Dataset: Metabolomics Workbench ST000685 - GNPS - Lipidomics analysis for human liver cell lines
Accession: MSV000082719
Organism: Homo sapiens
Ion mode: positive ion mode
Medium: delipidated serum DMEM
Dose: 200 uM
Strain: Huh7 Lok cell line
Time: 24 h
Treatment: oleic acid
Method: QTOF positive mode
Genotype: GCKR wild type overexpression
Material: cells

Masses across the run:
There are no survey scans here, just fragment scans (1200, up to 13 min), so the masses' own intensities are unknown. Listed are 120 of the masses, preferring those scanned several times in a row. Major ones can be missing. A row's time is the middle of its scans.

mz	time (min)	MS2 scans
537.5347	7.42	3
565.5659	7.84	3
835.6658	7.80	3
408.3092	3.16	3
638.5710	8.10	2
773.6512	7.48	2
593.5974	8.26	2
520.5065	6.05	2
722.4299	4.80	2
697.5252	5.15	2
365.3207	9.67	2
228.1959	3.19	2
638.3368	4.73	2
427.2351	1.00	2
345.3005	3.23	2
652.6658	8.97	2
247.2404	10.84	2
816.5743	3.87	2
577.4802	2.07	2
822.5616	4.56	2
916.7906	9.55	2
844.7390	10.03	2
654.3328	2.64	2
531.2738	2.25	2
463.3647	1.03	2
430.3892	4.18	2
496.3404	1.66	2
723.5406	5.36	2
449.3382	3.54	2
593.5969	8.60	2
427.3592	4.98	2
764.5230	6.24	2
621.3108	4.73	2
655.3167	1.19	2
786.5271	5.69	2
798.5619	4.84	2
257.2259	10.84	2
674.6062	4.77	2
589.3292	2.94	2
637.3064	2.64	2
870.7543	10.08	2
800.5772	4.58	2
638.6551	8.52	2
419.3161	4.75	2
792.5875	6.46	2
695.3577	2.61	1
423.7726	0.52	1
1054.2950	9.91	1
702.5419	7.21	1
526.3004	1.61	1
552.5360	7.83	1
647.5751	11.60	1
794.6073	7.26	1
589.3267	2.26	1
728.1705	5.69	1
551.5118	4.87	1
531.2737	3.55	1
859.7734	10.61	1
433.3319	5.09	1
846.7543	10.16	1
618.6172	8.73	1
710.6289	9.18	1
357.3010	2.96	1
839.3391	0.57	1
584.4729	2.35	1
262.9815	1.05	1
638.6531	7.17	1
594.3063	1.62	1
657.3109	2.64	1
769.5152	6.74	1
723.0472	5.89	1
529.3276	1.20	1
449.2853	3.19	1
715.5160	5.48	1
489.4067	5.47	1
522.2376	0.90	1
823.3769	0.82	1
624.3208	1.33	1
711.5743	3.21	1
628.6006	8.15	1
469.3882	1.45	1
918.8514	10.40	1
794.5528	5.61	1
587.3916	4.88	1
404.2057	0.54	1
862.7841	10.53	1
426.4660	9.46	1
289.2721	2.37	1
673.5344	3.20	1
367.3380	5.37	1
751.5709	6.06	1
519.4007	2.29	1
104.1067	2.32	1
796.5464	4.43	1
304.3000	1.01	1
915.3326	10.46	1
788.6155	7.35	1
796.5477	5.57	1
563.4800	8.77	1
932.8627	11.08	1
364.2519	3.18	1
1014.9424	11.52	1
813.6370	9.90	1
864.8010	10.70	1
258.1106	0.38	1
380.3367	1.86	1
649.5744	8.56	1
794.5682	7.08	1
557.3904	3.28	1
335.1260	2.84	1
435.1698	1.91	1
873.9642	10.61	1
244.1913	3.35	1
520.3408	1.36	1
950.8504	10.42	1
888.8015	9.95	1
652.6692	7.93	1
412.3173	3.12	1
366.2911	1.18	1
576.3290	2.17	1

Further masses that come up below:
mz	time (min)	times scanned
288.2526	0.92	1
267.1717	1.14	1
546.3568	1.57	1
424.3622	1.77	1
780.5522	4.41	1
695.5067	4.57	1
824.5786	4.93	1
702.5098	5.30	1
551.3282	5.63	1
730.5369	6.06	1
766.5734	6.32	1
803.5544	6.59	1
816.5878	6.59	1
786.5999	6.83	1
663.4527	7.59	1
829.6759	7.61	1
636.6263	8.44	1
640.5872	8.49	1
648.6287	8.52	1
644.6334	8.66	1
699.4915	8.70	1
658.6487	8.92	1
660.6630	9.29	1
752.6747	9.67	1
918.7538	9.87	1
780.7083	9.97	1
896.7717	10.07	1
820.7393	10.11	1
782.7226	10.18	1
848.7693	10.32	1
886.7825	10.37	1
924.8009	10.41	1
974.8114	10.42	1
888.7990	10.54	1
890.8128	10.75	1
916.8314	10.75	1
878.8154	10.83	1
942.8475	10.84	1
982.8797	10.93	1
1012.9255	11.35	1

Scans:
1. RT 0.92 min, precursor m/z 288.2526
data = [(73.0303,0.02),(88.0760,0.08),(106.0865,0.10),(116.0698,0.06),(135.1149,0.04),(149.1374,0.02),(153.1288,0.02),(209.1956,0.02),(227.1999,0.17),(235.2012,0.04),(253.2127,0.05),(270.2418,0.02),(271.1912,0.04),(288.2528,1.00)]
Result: [M+H]+ of C16H33NO3; probably Lauryl diethanolamide, CCCCCCCCCCCC(=O)N(CCO)CCO or a near isomer. A better scan would help confirm this.
Assigned peaks:
88.0760 = C4H10NO+
106.0865 = C4H12NO2+
116.0698 = C5H10NO2+
227.1999 = C14H27O2+ (loss of C2H7NO)
270.2418 = C16H32NO2+ (loss of H2O)
288.2528 = C16H34NO3+ precursor

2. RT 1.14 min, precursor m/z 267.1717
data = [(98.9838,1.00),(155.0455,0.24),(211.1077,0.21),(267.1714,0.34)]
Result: Tributyl phosphate, CCCCOP(=O)(OCCCC)OCCCC; C12H27O4P, [M+H]+. No standard was run. Likely class: Organic phosphoric acids and derivatives.
Assigned peaks:
98.9838 = H4O4P+
155.0455 = C4H12O4P+
211.1077 = C8H20O4P+ (*OP(=O)(OCCCC)OCCCC)
267.1714 = C12H28O4P+ precursor
Possible structures for C12H27O4P [M+H]+ (probability):
Tributyl phosphate, CCCCOP(=O)(OCCCC)OCCCC, p=0.92
other, p=0.08

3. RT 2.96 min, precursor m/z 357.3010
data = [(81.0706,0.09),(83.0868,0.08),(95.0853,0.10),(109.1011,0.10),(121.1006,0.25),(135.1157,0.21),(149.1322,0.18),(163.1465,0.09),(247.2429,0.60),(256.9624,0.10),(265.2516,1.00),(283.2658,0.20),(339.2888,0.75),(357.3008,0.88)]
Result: Lipid MG 18:1 (C21H40O4, [M+H]+), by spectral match. The chain is known only by its carbons and double bonds. (monoacylglycerol).
Assigned peaks:
81.0706 = C6H9+
95.0853 = C7H11+
109.1011 = C8H13+
121.1006 = C9H13+
135.1157 = C10H15+
149.1322 = C11H17+
247.2429 = C18H31+
265.2516 = C18H33O+ (loss of C3H8O3)
339.2888 = C21H39O3+ (loss of H2O)
357.3008 = C21H41O4+ precursor

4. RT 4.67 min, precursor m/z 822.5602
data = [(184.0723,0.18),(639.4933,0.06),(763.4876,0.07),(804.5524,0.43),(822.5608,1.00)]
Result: Probably PC 38:6;O, C46H80NO9P, as [M+H]+.
Assigned peaks:
184.0723 = C5H15NO4P+
763.4876 = C43H72O9P+ (loss of C3H9N)
804.5524 = C46H79NO8P+ (loss of H2O)
822.5608 = C46H81NO9P+ precursor

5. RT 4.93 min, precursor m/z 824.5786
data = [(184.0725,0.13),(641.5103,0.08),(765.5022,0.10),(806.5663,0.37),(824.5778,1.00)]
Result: A weak lead: PC 38:5;O, C46H82NO9P, [M+H]+.
Assigned peaks:
184.0725 = C5H15NO4P+
765.5022 = C43H74O9P+ (loss of C3H9N)
806.5663 = C46H81NO8P+ (loss of H2O)
824.5778 = C46H83NO9P+ precursor

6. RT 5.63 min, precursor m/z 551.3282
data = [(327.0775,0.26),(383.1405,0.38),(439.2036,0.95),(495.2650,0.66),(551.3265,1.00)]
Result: Tentatively bis(2,4-ditert-butylphenyl) phenyl phosphate, CC(C)(C)c1ccc(OP(=O)(Oc2ccccc2)Oc2ccc(C(C)(C)C)cc2C(C)(C)C)c(C(C)(C)C)c1 (C34H47O4P, [M+H]+). Likely class: Organic phosphoric acids and derivatives.
Assigned peaks:
327.0775 = C18H16O4P+
383.1405 = C22H24O4P+
439.2036 = C26H32O4P+
495.2650 = C30H40O4P+ (loss of C4H8)
551.3265 = C34H48O4P+ precursor
Possible structures for C34H47O4P [M+H]+ (probability):
bis(2,4-ditert-butylphenyl) phenyl phosphate, CC(C)(C)c1ccc(OP(=O)(Oc2ccccc2)Oc2ccc(C(C)(C)C)cc2C(C)(C)C)c(C(C)(C)C)c1, p=0.55
other, p=0.45

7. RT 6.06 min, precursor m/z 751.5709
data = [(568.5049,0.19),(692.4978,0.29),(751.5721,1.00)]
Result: [M+Na]+ of SM 36:2;O2, C41H81N2O6P.
Assigned peaks:
692.4978 = C38H72NNaO6P+ (loss of C3H9N)
751.5721 = C41H81N2NaO6P+ precursor

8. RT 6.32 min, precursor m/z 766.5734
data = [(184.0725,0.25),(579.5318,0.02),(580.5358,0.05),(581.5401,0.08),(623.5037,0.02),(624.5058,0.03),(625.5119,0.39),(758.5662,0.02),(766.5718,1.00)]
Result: Level 3: PC O-36:5 | C44H80NO7P | [M+H]+.
Assigned peaks:
184.0725 = C5H15NO4P+
579.5318 = C37H71O4+
623.5037 = C41H67O4+
766.5718 = C44H81NO7P+ precursor

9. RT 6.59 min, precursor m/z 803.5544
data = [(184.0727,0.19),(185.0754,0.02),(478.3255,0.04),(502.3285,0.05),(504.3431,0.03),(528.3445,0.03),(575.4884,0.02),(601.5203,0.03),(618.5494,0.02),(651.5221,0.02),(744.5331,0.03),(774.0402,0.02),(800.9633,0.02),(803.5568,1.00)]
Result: Probably PC 34:4;O2, C42H76NO10P, as [M+NH4]+.
Assigned peaks:
184.0727 = C5H15NO4P+
478.3255 = C24H49NO6P+
502.3285 = C26H49NO6P+
504.3431 = C26H51NO6P+
528.3445 = C28H51NO6P+
803.5568 = C42H80N2O10P+ precursor

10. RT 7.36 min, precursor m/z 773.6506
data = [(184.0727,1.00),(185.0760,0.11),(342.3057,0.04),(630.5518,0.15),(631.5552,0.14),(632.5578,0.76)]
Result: Lipid: SM 39:1;O2 (C44H89N2O6P, [M+H]+).
Assigned peaks:
184.0727 = C5H15NO4P+

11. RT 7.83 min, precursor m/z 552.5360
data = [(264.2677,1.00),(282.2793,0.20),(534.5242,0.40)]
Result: Level 3: Cer 18:1;O2/17:0 | C35H69NO3 | [M+H]+.
Assigned peaks:
264.2677 = C18H34N+
282.2793 = C18H36NO+
534.5242 = C35H68NO2+ (loss of H2O)

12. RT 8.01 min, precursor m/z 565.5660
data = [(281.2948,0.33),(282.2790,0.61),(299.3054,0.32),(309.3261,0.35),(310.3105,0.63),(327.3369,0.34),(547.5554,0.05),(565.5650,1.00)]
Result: Tentatively N-[2-(hexadecanoylamino)ethyl]octadecanamide, CCCCCCCCCCCCCCCCCC(=O)NCCNC(=O)CCCCCCCCCCCCCCC or a related isomer (C36H72N2O2, [M+H]+). Likely class: Fatty Acyls.
Assigned peaks:
281.2948 = C18H37N2+
282.2790 = C18H36NO+
299.3054 = C18H39N2O+
309.3261 = C20H41N2+
310.3105 = C20H40NO+
327.3369 = C20H43N2O+
547.5554 = C36H71N2O+ (loss of H2O)
565.5650 = C36H73N2O2+ precursor

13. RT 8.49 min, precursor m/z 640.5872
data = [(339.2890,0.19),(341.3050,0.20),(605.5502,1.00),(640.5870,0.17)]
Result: DG 18:0_18:1, C39H74O5, [M+NH4]+; diacylglycerol by its class-specific fragments. Double-bond positions are not determined.
Assigned peaks:
339.2890 = C21H39O3+
341.3050 = C21H41O3+
605.5502 = C39H73O4+ (loss of H2O + NH3)
640.5870 = C39H78NO5+ precursor

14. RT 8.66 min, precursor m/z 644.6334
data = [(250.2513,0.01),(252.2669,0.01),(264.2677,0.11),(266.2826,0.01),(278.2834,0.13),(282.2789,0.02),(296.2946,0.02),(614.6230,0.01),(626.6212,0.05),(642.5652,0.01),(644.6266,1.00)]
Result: ceramide; Cer 43:2;O2; C43H83NO3; [M+H-H2O]+.
Assigned peaks:
250.2513 = C17H32N+
252.2669 = C17H34N+
264.2677 = C18H34N+
266.2826 = C18H36N+
278.2834 = C19H36N+
282.2789 = C18H36NO+
296.2946 = C19H38NO+
614.6230 = C42H80NO+ (loss of CH2O)
626.6212 = C43H80NO+ (loss of H2O)
644.6266 = C43H82NO2+ precursor

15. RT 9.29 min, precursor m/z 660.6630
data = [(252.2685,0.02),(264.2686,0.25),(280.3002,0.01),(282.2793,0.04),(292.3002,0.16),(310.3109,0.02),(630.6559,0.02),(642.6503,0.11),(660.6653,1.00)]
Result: Level 3: Cer 44:1;O2 | C44H87NO3 | [M+H-H2O]+. Only the total of carbons and double bonds is known.
Assigned peaks:
252.2685 = C17H34N+
264.2686 = C18H34N+
280.3002 = C19H38N+
282.2793 = C18H36NO+
292.3002 = C20H38N+
310.3109 = C20H40NO+
630.6559 = C43H84NO+ (loss of CH2O)
642.6503 = C44H84NO+ (loss of H2O)
660.6653 = C44H86NO2+ precursor

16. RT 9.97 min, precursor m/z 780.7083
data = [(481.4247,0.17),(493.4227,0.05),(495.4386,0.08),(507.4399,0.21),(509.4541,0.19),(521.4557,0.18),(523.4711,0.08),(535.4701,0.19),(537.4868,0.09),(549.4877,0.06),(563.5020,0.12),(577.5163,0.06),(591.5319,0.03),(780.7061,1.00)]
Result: [M+NH4]+ of TG 45:1, C48H90O6 (rule-based lipid annotation).
Assigned peaks:
481.4247 = C30H57O4+
493.4227 = C31H57O4+
495.4386 = C31H59O4+
507.4399 = C32H59O4+
509.4541 = C32H61O4+
521.4557 = C33H61O4+
523.4711 = C33H63O4+
535.4701 = C34H63O4+
537.4868 = C34H65O4+
549.4877 = C35H65O4+
563.5020 = C36H67O4+
577.5163 = C37H69O4+
591.5319 = C38H71O4+
780.7061 = C48H94NO6+ precursor

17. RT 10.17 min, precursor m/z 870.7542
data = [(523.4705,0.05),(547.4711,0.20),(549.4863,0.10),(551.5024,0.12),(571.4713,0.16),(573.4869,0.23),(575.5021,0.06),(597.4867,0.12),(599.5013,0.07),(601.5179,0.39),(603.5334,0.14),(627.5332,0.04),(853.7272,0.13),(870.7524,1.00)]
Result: Lipid: TG 52:5 (C55H96O6, [M+NH4]+).
Assigned peaks:
523.4705 = C33H63O4+
547.4711 = C35H63O4+
549.4863 = C35H65O4+
551.5024 = C35H67O4+
571.4713 = C37H63O4+
573.4869 = C37H65O4+
575.5021 = C37H67O4+
597.4867 = C39H65O4+
599.5013 = C39H67O4+
601.5179 = C39H69O4+
603.5334 = C39H71O4+
627.5332 = C41H71O4+
853.7272 = C55H97O6+ (loss of NH3)
870.7524 = C55H100NO6+ precursor

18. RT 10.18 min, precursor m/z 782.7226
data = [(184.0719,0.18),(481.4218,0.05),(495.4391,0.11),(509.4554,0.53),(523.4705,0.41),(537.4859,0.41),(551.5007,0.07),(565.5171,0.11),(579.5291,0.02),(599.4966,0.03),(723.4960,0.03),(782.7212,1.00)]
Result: triacylglycerol; TG 45:0; C48H92O6; [M+NH4]+.
Assigned peaks:
481.4218 = C30H57O4+
495.4391 = C31H59O4+
509.4554 = C32H61O4+
523.4705 = C33H63O4+
537.4859 = C34H65O4+
551.5007 = C35H67O4+
565.5171 = C36H69O4+
782.7212 = C48H96NO6+ precursor

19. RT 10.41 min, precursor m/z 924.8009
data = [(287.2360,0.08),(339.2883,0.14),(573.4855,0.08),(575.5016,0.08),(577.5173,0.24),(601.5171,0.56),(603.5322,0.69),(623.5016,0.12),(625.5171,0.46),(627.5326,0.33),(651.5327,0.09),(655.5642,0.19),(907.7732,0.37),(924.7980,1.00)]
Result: Level 3: TG 56:6 | C59H102O6 | [M+NH4]+.
Assigned peaks:
287.2360 = C20H31O+
339.2883 = C21H39O3+
573.4855 = C37H65O4+
575.5016 = C37H67O4+
577.5173 = C37H69O4+
601.5171 = C39H69O4+
603.5322 = C39H71O4+
623.5016 = C41H67O4+
625.5171 = C41H69O4+
627.5326 = C41H71O4+
651.5327 = C43H71O4+
655.5642 = C43H75O4+
907.7732 = C59H103O6+ (loss of NH3)
924.7980 = C59H106NO6+ precursor

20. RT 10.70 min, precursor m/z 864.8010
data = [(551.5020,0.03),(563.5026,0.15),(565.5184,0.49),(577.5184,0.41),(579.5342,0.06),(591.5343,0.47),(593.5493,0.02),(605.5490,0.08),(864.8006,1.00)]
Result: Lipid: TG 51:1 (C54H102O6, [M+NH4]+).
Assigned peaks:
551.5020 = C35H67O4+
563.5026 = C36H67O4+
565.5184 = C36H69O4+
577.5184 = C37H69O4+
579.5342 = C37H71O4+
591.5343 = C38H71O4+
593.5493 = C38H73O4+
605.5490 = C39H73O4+
864.8006 = C54H106NO6+ precursor

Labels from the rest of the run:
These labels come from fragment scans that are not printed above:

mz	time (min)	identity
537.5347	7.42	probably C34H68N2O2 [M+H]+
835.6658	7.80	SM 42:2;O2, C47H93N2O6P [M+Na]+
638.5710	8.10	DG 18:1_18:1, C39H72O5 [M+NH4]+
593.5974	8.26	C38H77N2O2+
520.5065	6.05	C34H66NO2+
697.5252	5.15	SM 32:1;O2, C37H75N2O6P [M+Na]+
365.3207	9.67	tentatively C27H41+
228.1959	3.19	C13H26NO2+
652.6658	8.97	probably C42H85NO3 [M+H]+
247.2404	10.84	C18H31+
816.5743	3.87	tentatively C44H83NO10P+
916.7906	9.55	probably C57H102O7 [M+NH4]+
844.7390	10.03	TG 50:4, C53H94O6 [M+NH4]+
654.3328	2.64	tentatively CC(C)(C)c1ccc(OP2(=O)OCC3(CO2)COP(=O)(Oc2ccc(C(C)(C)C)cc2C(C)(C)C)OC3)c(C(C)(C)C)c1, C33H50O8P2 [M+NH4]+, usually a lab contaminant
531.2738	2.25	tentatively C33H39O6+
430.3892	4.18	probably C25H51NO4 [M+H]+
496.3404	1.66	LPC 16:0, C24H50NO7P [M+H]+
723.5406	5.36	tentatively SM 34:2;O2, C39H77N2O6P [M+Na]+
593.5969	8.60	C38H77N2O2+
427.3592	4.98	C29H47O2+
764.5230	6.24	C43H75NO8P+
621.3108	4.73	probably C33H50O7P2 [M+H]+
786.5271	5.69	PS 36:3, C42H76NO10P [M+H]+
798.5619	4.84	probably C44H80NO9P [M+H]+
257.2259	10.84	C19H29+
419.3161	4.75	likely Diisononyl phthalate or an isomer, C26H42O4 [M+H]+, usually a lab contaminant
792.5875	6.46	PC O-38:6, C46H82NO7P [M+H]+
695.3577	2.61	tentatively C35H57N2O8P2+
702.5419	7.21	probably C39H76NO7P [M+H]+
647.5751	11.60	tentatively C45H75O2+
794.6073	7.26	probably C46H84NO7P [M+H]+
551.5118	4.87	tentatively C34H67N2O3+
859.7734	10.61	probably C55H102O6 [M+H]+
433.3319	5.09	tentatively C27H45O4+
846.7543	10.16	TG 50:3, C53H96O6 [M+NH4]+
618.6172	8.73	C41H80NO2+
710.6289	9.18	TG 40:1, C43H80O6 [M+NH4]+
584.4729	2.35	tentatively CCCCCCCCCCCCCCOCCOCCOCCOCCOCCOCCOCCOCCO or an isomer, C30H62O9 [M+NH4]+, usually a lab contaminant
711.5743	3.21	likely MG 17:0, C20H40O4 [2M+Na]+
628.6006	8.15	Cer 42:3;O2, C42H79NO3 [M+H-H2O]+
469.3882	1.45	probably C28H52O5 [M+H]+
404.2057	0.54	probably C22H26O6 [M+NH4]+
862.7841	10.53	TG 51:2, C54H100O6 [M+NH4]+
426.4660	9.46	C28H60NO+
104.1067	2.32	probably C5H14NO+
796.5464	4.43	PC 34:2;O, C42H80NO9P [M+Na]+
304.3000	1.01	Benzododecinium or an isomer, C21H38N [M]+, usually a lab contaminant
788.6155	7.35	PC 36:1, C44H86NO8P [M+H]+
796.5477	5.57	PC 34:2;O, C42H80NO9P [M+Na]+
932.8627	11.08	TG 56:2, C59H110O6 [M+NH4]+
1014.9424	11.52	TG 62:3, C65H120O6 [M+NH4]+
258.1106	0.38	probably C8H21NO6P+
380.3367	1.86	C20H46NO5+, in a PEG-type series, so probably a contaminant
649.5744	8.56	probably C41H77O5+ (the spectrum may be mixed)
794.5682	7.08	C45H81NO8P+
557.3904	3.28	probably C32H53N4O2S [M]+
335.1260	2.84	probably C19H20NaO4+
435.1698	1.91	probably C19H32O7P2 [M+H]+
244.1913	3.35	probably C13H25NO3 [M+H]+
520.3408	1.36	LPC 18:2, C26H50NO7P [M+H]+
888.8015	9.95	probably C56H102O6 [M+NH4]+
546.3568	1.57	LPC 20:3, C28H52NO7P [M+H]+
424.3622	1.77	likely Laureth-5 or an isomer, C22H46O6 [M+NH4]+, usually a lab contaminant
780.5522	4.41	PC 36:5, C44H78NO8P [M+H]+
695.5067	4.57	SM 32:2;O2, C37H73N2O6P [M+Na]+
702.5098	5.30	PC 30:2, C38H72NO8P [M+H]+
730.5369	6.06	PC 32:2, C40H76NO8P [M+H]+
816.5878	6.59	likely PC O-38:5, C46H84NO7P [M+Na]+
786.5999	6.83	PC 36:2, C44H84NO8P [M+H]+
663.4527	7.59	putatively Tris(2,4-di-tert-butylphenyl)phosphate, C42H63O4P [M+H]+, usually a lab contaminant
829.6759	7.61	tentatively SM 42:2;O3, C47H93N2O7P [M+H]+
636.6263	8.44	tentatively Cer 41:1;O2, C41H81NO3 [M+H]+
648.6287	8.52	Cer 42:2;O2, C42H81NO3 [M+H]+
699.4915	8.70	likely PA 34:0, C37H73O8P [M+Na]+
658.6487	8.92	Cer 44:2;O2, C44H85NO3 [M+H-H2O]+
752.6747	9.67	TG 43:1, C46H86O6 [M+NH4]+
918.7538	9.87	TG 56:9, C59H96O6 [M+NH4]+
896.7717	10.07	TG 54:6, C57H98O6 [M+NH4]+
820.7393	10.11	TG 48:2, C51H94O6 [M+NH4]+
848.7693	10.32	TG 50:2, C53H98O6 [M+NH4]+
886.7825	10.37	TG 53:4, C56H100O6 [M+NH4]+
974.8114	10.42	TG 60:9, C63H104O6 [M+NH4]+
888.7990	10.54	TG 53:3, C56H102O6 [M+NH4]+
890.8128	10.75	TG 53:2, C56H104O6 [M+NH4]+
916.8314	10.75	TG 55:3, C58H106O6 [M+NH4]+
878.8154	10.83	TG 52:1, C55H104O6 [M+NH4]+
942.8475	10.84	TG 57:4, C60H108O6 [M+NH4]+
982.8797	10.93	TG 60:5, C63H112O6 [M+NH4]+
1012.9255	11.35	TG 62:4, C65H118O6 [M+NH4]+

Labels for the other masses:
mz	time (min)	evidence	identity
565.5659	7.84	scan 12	tentatively N-[2-(hexadecanoylamino)ethyl]octadecanamide or an isomer, C36H72N2O2 [M+H]+, usually a lab contaminant
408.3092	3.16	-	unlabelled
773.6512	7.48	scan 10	SM 39:1;O2, C44H89N2O6P [M+H]+
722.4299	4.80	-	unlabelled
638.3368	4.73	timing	probably [M+NH4]+ of the molecule that gives 621.3108 (C33H50O7P2)
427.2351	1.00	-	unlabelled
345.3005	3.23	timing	probably [M+H]+ of the molecule that gives 711.5743 (likely MG 17:0)
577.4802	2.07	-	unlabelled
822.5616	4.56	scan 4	likely PC 38:6;O, C46H80NO9P [M+H]+
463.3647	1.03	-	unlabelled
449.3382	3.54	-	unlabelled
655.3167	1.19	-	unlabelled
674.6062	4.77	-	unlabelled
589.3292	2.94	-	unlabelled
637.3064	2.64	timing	probably [M+H]+ of the molecule that gives 654.3328 (C33H50O8P2), usually a lab contaminant
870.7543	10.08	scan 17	TG 52:5, C55H96O6 [M+NH4]+
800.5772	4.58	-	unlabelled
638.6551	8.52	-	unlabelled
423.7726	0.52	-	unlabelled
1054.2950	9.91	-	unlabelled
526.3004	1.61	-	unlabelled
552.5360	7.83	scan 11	Cer 18:1;O2/17:0, C35H69NO3 [M+H]+
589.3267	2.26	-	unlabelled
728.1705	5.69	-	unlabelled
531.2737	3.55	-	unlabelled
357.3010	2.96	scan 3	putatively MG 18:1, C21H40O4 [M+H]+
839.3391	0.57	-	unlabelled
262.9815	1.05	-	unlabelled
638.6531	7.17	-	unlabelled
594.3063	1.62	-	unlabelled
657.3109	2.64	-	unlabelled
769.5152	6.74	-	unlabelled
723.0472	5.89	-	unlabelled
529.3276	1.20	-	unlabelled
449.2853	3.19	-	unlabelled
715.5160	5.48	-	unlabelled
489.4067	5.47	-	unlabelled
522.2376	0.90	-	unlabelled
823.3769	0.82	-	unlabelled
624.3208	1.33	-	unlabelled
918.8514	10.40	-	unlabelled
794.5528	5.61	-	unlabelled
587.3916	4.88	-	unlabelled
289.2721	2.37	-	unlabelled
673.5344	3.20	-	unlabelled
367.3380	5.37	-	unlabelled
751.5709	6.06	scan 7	SM 36:2;O2, C41H81N2O6P [M+Na]+
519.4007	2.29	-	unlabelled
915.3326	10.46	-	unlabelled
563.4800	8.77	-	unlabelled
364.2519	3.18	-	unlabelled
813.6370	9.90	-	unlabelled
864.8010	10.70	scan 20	TG 51:1, C54H102O6 [M+NH4]+
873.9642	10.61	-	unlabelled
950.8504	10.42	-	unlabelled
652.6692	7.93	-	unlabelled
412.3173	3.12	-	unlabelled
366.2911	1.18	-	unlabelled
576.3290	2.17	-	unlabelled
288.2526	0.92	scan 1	likely Lauryl diethanolamide or an isomer, C16H33NO3 [M+H]+, usually a lab contaminant
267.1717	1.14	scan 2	Tributyl phosphate, C12H27O4P [M+H]+, usually a lab contaminant
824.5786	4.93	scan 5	tentatively PC 38:5;O, C46H82NO9P [M+H]+
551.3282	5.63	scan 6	tentatively bis(2,4-ditert-butylphenyl) phenyl phosphate, C34H47O4P [M+H]+, usually a lab contaminant
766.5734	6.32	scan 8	PC O-36:5, C44H80NO7P [M+H]+
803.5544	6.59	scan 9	likely PC 34:4;O2, C42H76NO10P [M+NH4]+
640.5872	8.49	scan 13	DG 18:0_18:1, C39H74O5 [M+NH4]+
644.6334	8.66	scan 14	Cer 43:2;O2, C43H83NO3 [M+H-H2O]+
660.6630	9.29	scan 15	Cer 44:1;O2, C44H87NO3 [M+H-H2O]+
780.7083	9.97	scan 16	TG 45:1, C48H90O6 [M+NH4]+
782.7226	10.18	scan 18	TG 45:0, C48H92O6 [M+NH4]+
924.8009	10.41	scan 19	TG 56:6, C59H102O6 [M+NH4]+

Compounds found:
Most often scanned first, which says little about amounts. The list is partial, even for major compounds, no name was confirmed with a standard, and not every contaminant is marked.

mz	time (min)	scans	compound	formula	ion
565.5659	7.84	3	tentatively N-[2-(hexadecanoylamino)ethyl]octadecanamide or an isomer, usually a lab contaminant	C36H72N2O2	[M+H]+
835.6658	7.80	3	SM 42:2;O2	C47H93N2O6P	[M+Na]+
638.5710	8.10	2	DG 18:1_18:1	C39H72O5	[M+NH4]+
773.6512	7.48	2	SM 39:1;O2	C44H89N2O6P	[M+H]+
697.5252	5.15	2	SM 32:1;O2	C37H75N2O6P	[M+Na]+
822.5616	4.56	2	likely PC 38:6;O	C46H80NO9P	[M+H]+
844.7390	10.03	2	TG 50:4	C53H94O6	[M+NH4]+
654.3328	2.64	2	tentatively CC(C)(C)c1ccc(OP2(=O)OCC3(CO2)COP(=O)(Oc2ccc(C(C)(C)C)cc2C(C)(C)C)OC3)c(C(C)(C)C)c1, usually a lab contaminant	C33H50O8P2	[M+NH4]+
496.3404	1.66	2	LPC 16:0	C24H50NO7P	[M+H]+
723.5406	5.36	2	tentatively SM 34:2;O2	C39H77N2O6P	[M+Na]+
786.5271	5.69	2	PS 36:3	C42H76NO10P	[M+H]+
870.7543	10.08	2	TG 52:5	C55H96O6	[M+NH4]+
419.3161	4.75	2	likely Diisononyl phthalate or an isomer, usually a lab contaminant	C26H42O4	[M+H]+
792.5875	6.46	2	PC O-38:6	C46H82NO7P	[M+H]+
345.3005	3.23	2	likely MG 17:0	C20H40O4	probably [M+H]+
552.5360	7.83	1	Cer 18:1;O2/17:0	C35H69NO3	[M+H]+
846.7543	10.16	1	TG 50:3	C53H96O6	[M+NH4]+
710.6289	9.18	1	TG 40:1	C43H80O6	[M+NH4]+
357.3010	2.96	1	putatively MG 18:1	C21H40O4	[M+H]+
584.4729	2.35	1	tentatively CCCCCCCCCCCCCCOCCOCCOCCOCCOCCOCCOCCOCCO or an isomer, usually a lab contaminant	C30H62O9	[M+NH4]+
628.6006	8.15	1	Cer 42:3;O2	C42H79NO3	[M+H-H2O]+
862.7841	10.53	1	TG 51:2	C54H100O6	[M+NH4]+
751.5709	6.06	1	SM 36:2;O2	C41H81N2O6P	[M+Na]+
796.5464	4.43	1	PC 34:2;O	C42H80NO9P	[M+Na]+
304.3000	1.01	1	Benzododecinium or an isomer, usually a lab contaminant	C21H38N	[M]+
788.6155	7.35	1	PC 36:1	C44H86NO8P	[M+H]+
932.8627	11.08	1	TG 56:2	C59H110O6	[M+NH4]+
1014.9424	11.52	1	TG 62:3	C65H120O6	[M+NH4]+
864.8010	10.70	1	TG 51:1	C54H102O6	[M+NH4]+
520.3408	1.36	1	LPC 18:2	C26H50NO7P	[M+H]+
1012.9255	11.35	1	TG 62:4	C65H118O6	[M+NH4]+
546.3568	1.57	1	LPC 20:3	C28H52NO7P	[M+H]+
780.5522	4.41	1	PC 36:5	C44H78NO8P	[M+H]+
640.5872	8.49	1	DG 18:0_18:1	C39H74O5	[M+NH4]+
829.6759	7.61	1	tentatively SM 42:2;O3	C47H93N2O7P	[M+H]+
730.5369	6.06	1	PC 32:2	C40H76NO8P	[M+H]+
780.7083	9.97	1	TG 45:1	C48H90O6	[M+NH4]+
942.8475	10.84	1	TG 57:4	C60H108O6	[M+NH4]+
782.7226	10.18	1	TG 45:0	C48H92O6	[M+NH4]+
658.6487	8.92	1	Cer 44:2;O2	C44H85NO3	[M+H-H2O]+
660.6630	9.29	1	Cer 44:1;O2	C44H87NO3	[M+H-H2O]+
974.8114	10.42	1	TG 60:9	C63H104O6	[M+NH4]+
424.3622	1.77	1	likely Laureth-5 or an isomer, usually a lab contaminant	C22H46O6	[M+NH4]+
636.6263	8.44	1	tentatively Cer 41:1;O2	C41H81NO3	[M+H]+
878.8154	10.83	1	TG 52:1	C55H104O6	[M+NH4]+
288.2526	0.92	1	likely Lauryl diethanolamide or an isomer, usually a lab contaminant	C16H33NO3	[M+H]+
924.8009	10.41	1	TG 56:6	C59H102O6	[M+NH4]+
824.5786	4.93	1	tentatively PC 38:5;O	C46H82NO9P	[M+H]+
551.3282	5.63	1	tentatively bis(2,4-ditert-butylphenyl) phenyl phosphate, usually a lab contaminant	C34H47O4P	[M+H]+
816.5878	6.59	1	likely PC O-38:5	C46H84NO7P	[M+Na]+
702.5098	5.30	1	PC 30:2	C38H72NO8P	[M+H]+
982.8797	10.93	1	TG 60:5	C63H112O6	[M+NH4]+
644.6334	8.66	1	Cer 43:2;O2	C43H83NO3	[M+H-H2O]+
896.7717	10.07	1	TG 54:6	C57H98O6	[M+NH4]+
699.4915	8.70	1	likely PA 34:0	C37H73O8P	[M+Na]+
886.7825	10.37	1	TG 53:4	C56H100O6	[M+NH4]+
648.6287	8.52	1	Cer 42:2;O2	C42H81NO3	[M+H]+
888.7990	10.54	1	TG 53:3	C56H102O6	[M+NH4]+
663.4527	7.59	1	putatively Tris(2,4-di-tert-butylphenyl)phosphate, usually a lab contaminant	C42H63O4P	[M+H]+
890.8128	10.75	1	TG 53:2	C56H104O6	[M+NH4]+
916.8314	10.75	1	TG 55:3	C58H106O6	[M+NH4]+
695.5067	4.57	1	SM 32:2;O2	C37H73N2O6P	[M+Na]+
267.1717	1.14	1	Tributyl phosphate, usually a lab contaminant	C12H27O4P	[M+H]+
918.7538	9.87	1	TG 56:9	C59H96O6	[M+NH4]+
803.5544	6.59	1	likely PC 34:4;O2	C42H76NO10P	[M+NH4]+
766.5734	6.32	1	PC O-36:5	C44H80NO7P	[M+H]+
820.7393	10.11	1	TG 48:2	C51H94O6	[M+NH4]+
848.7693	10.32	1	TG 50:2	C53H98O6	[M+NH4]+
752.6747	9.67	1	TG 43:1	C46H86O6	[M+NH4]+
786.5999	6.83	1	PC 36:2	C44H84NO8P	[M+H]+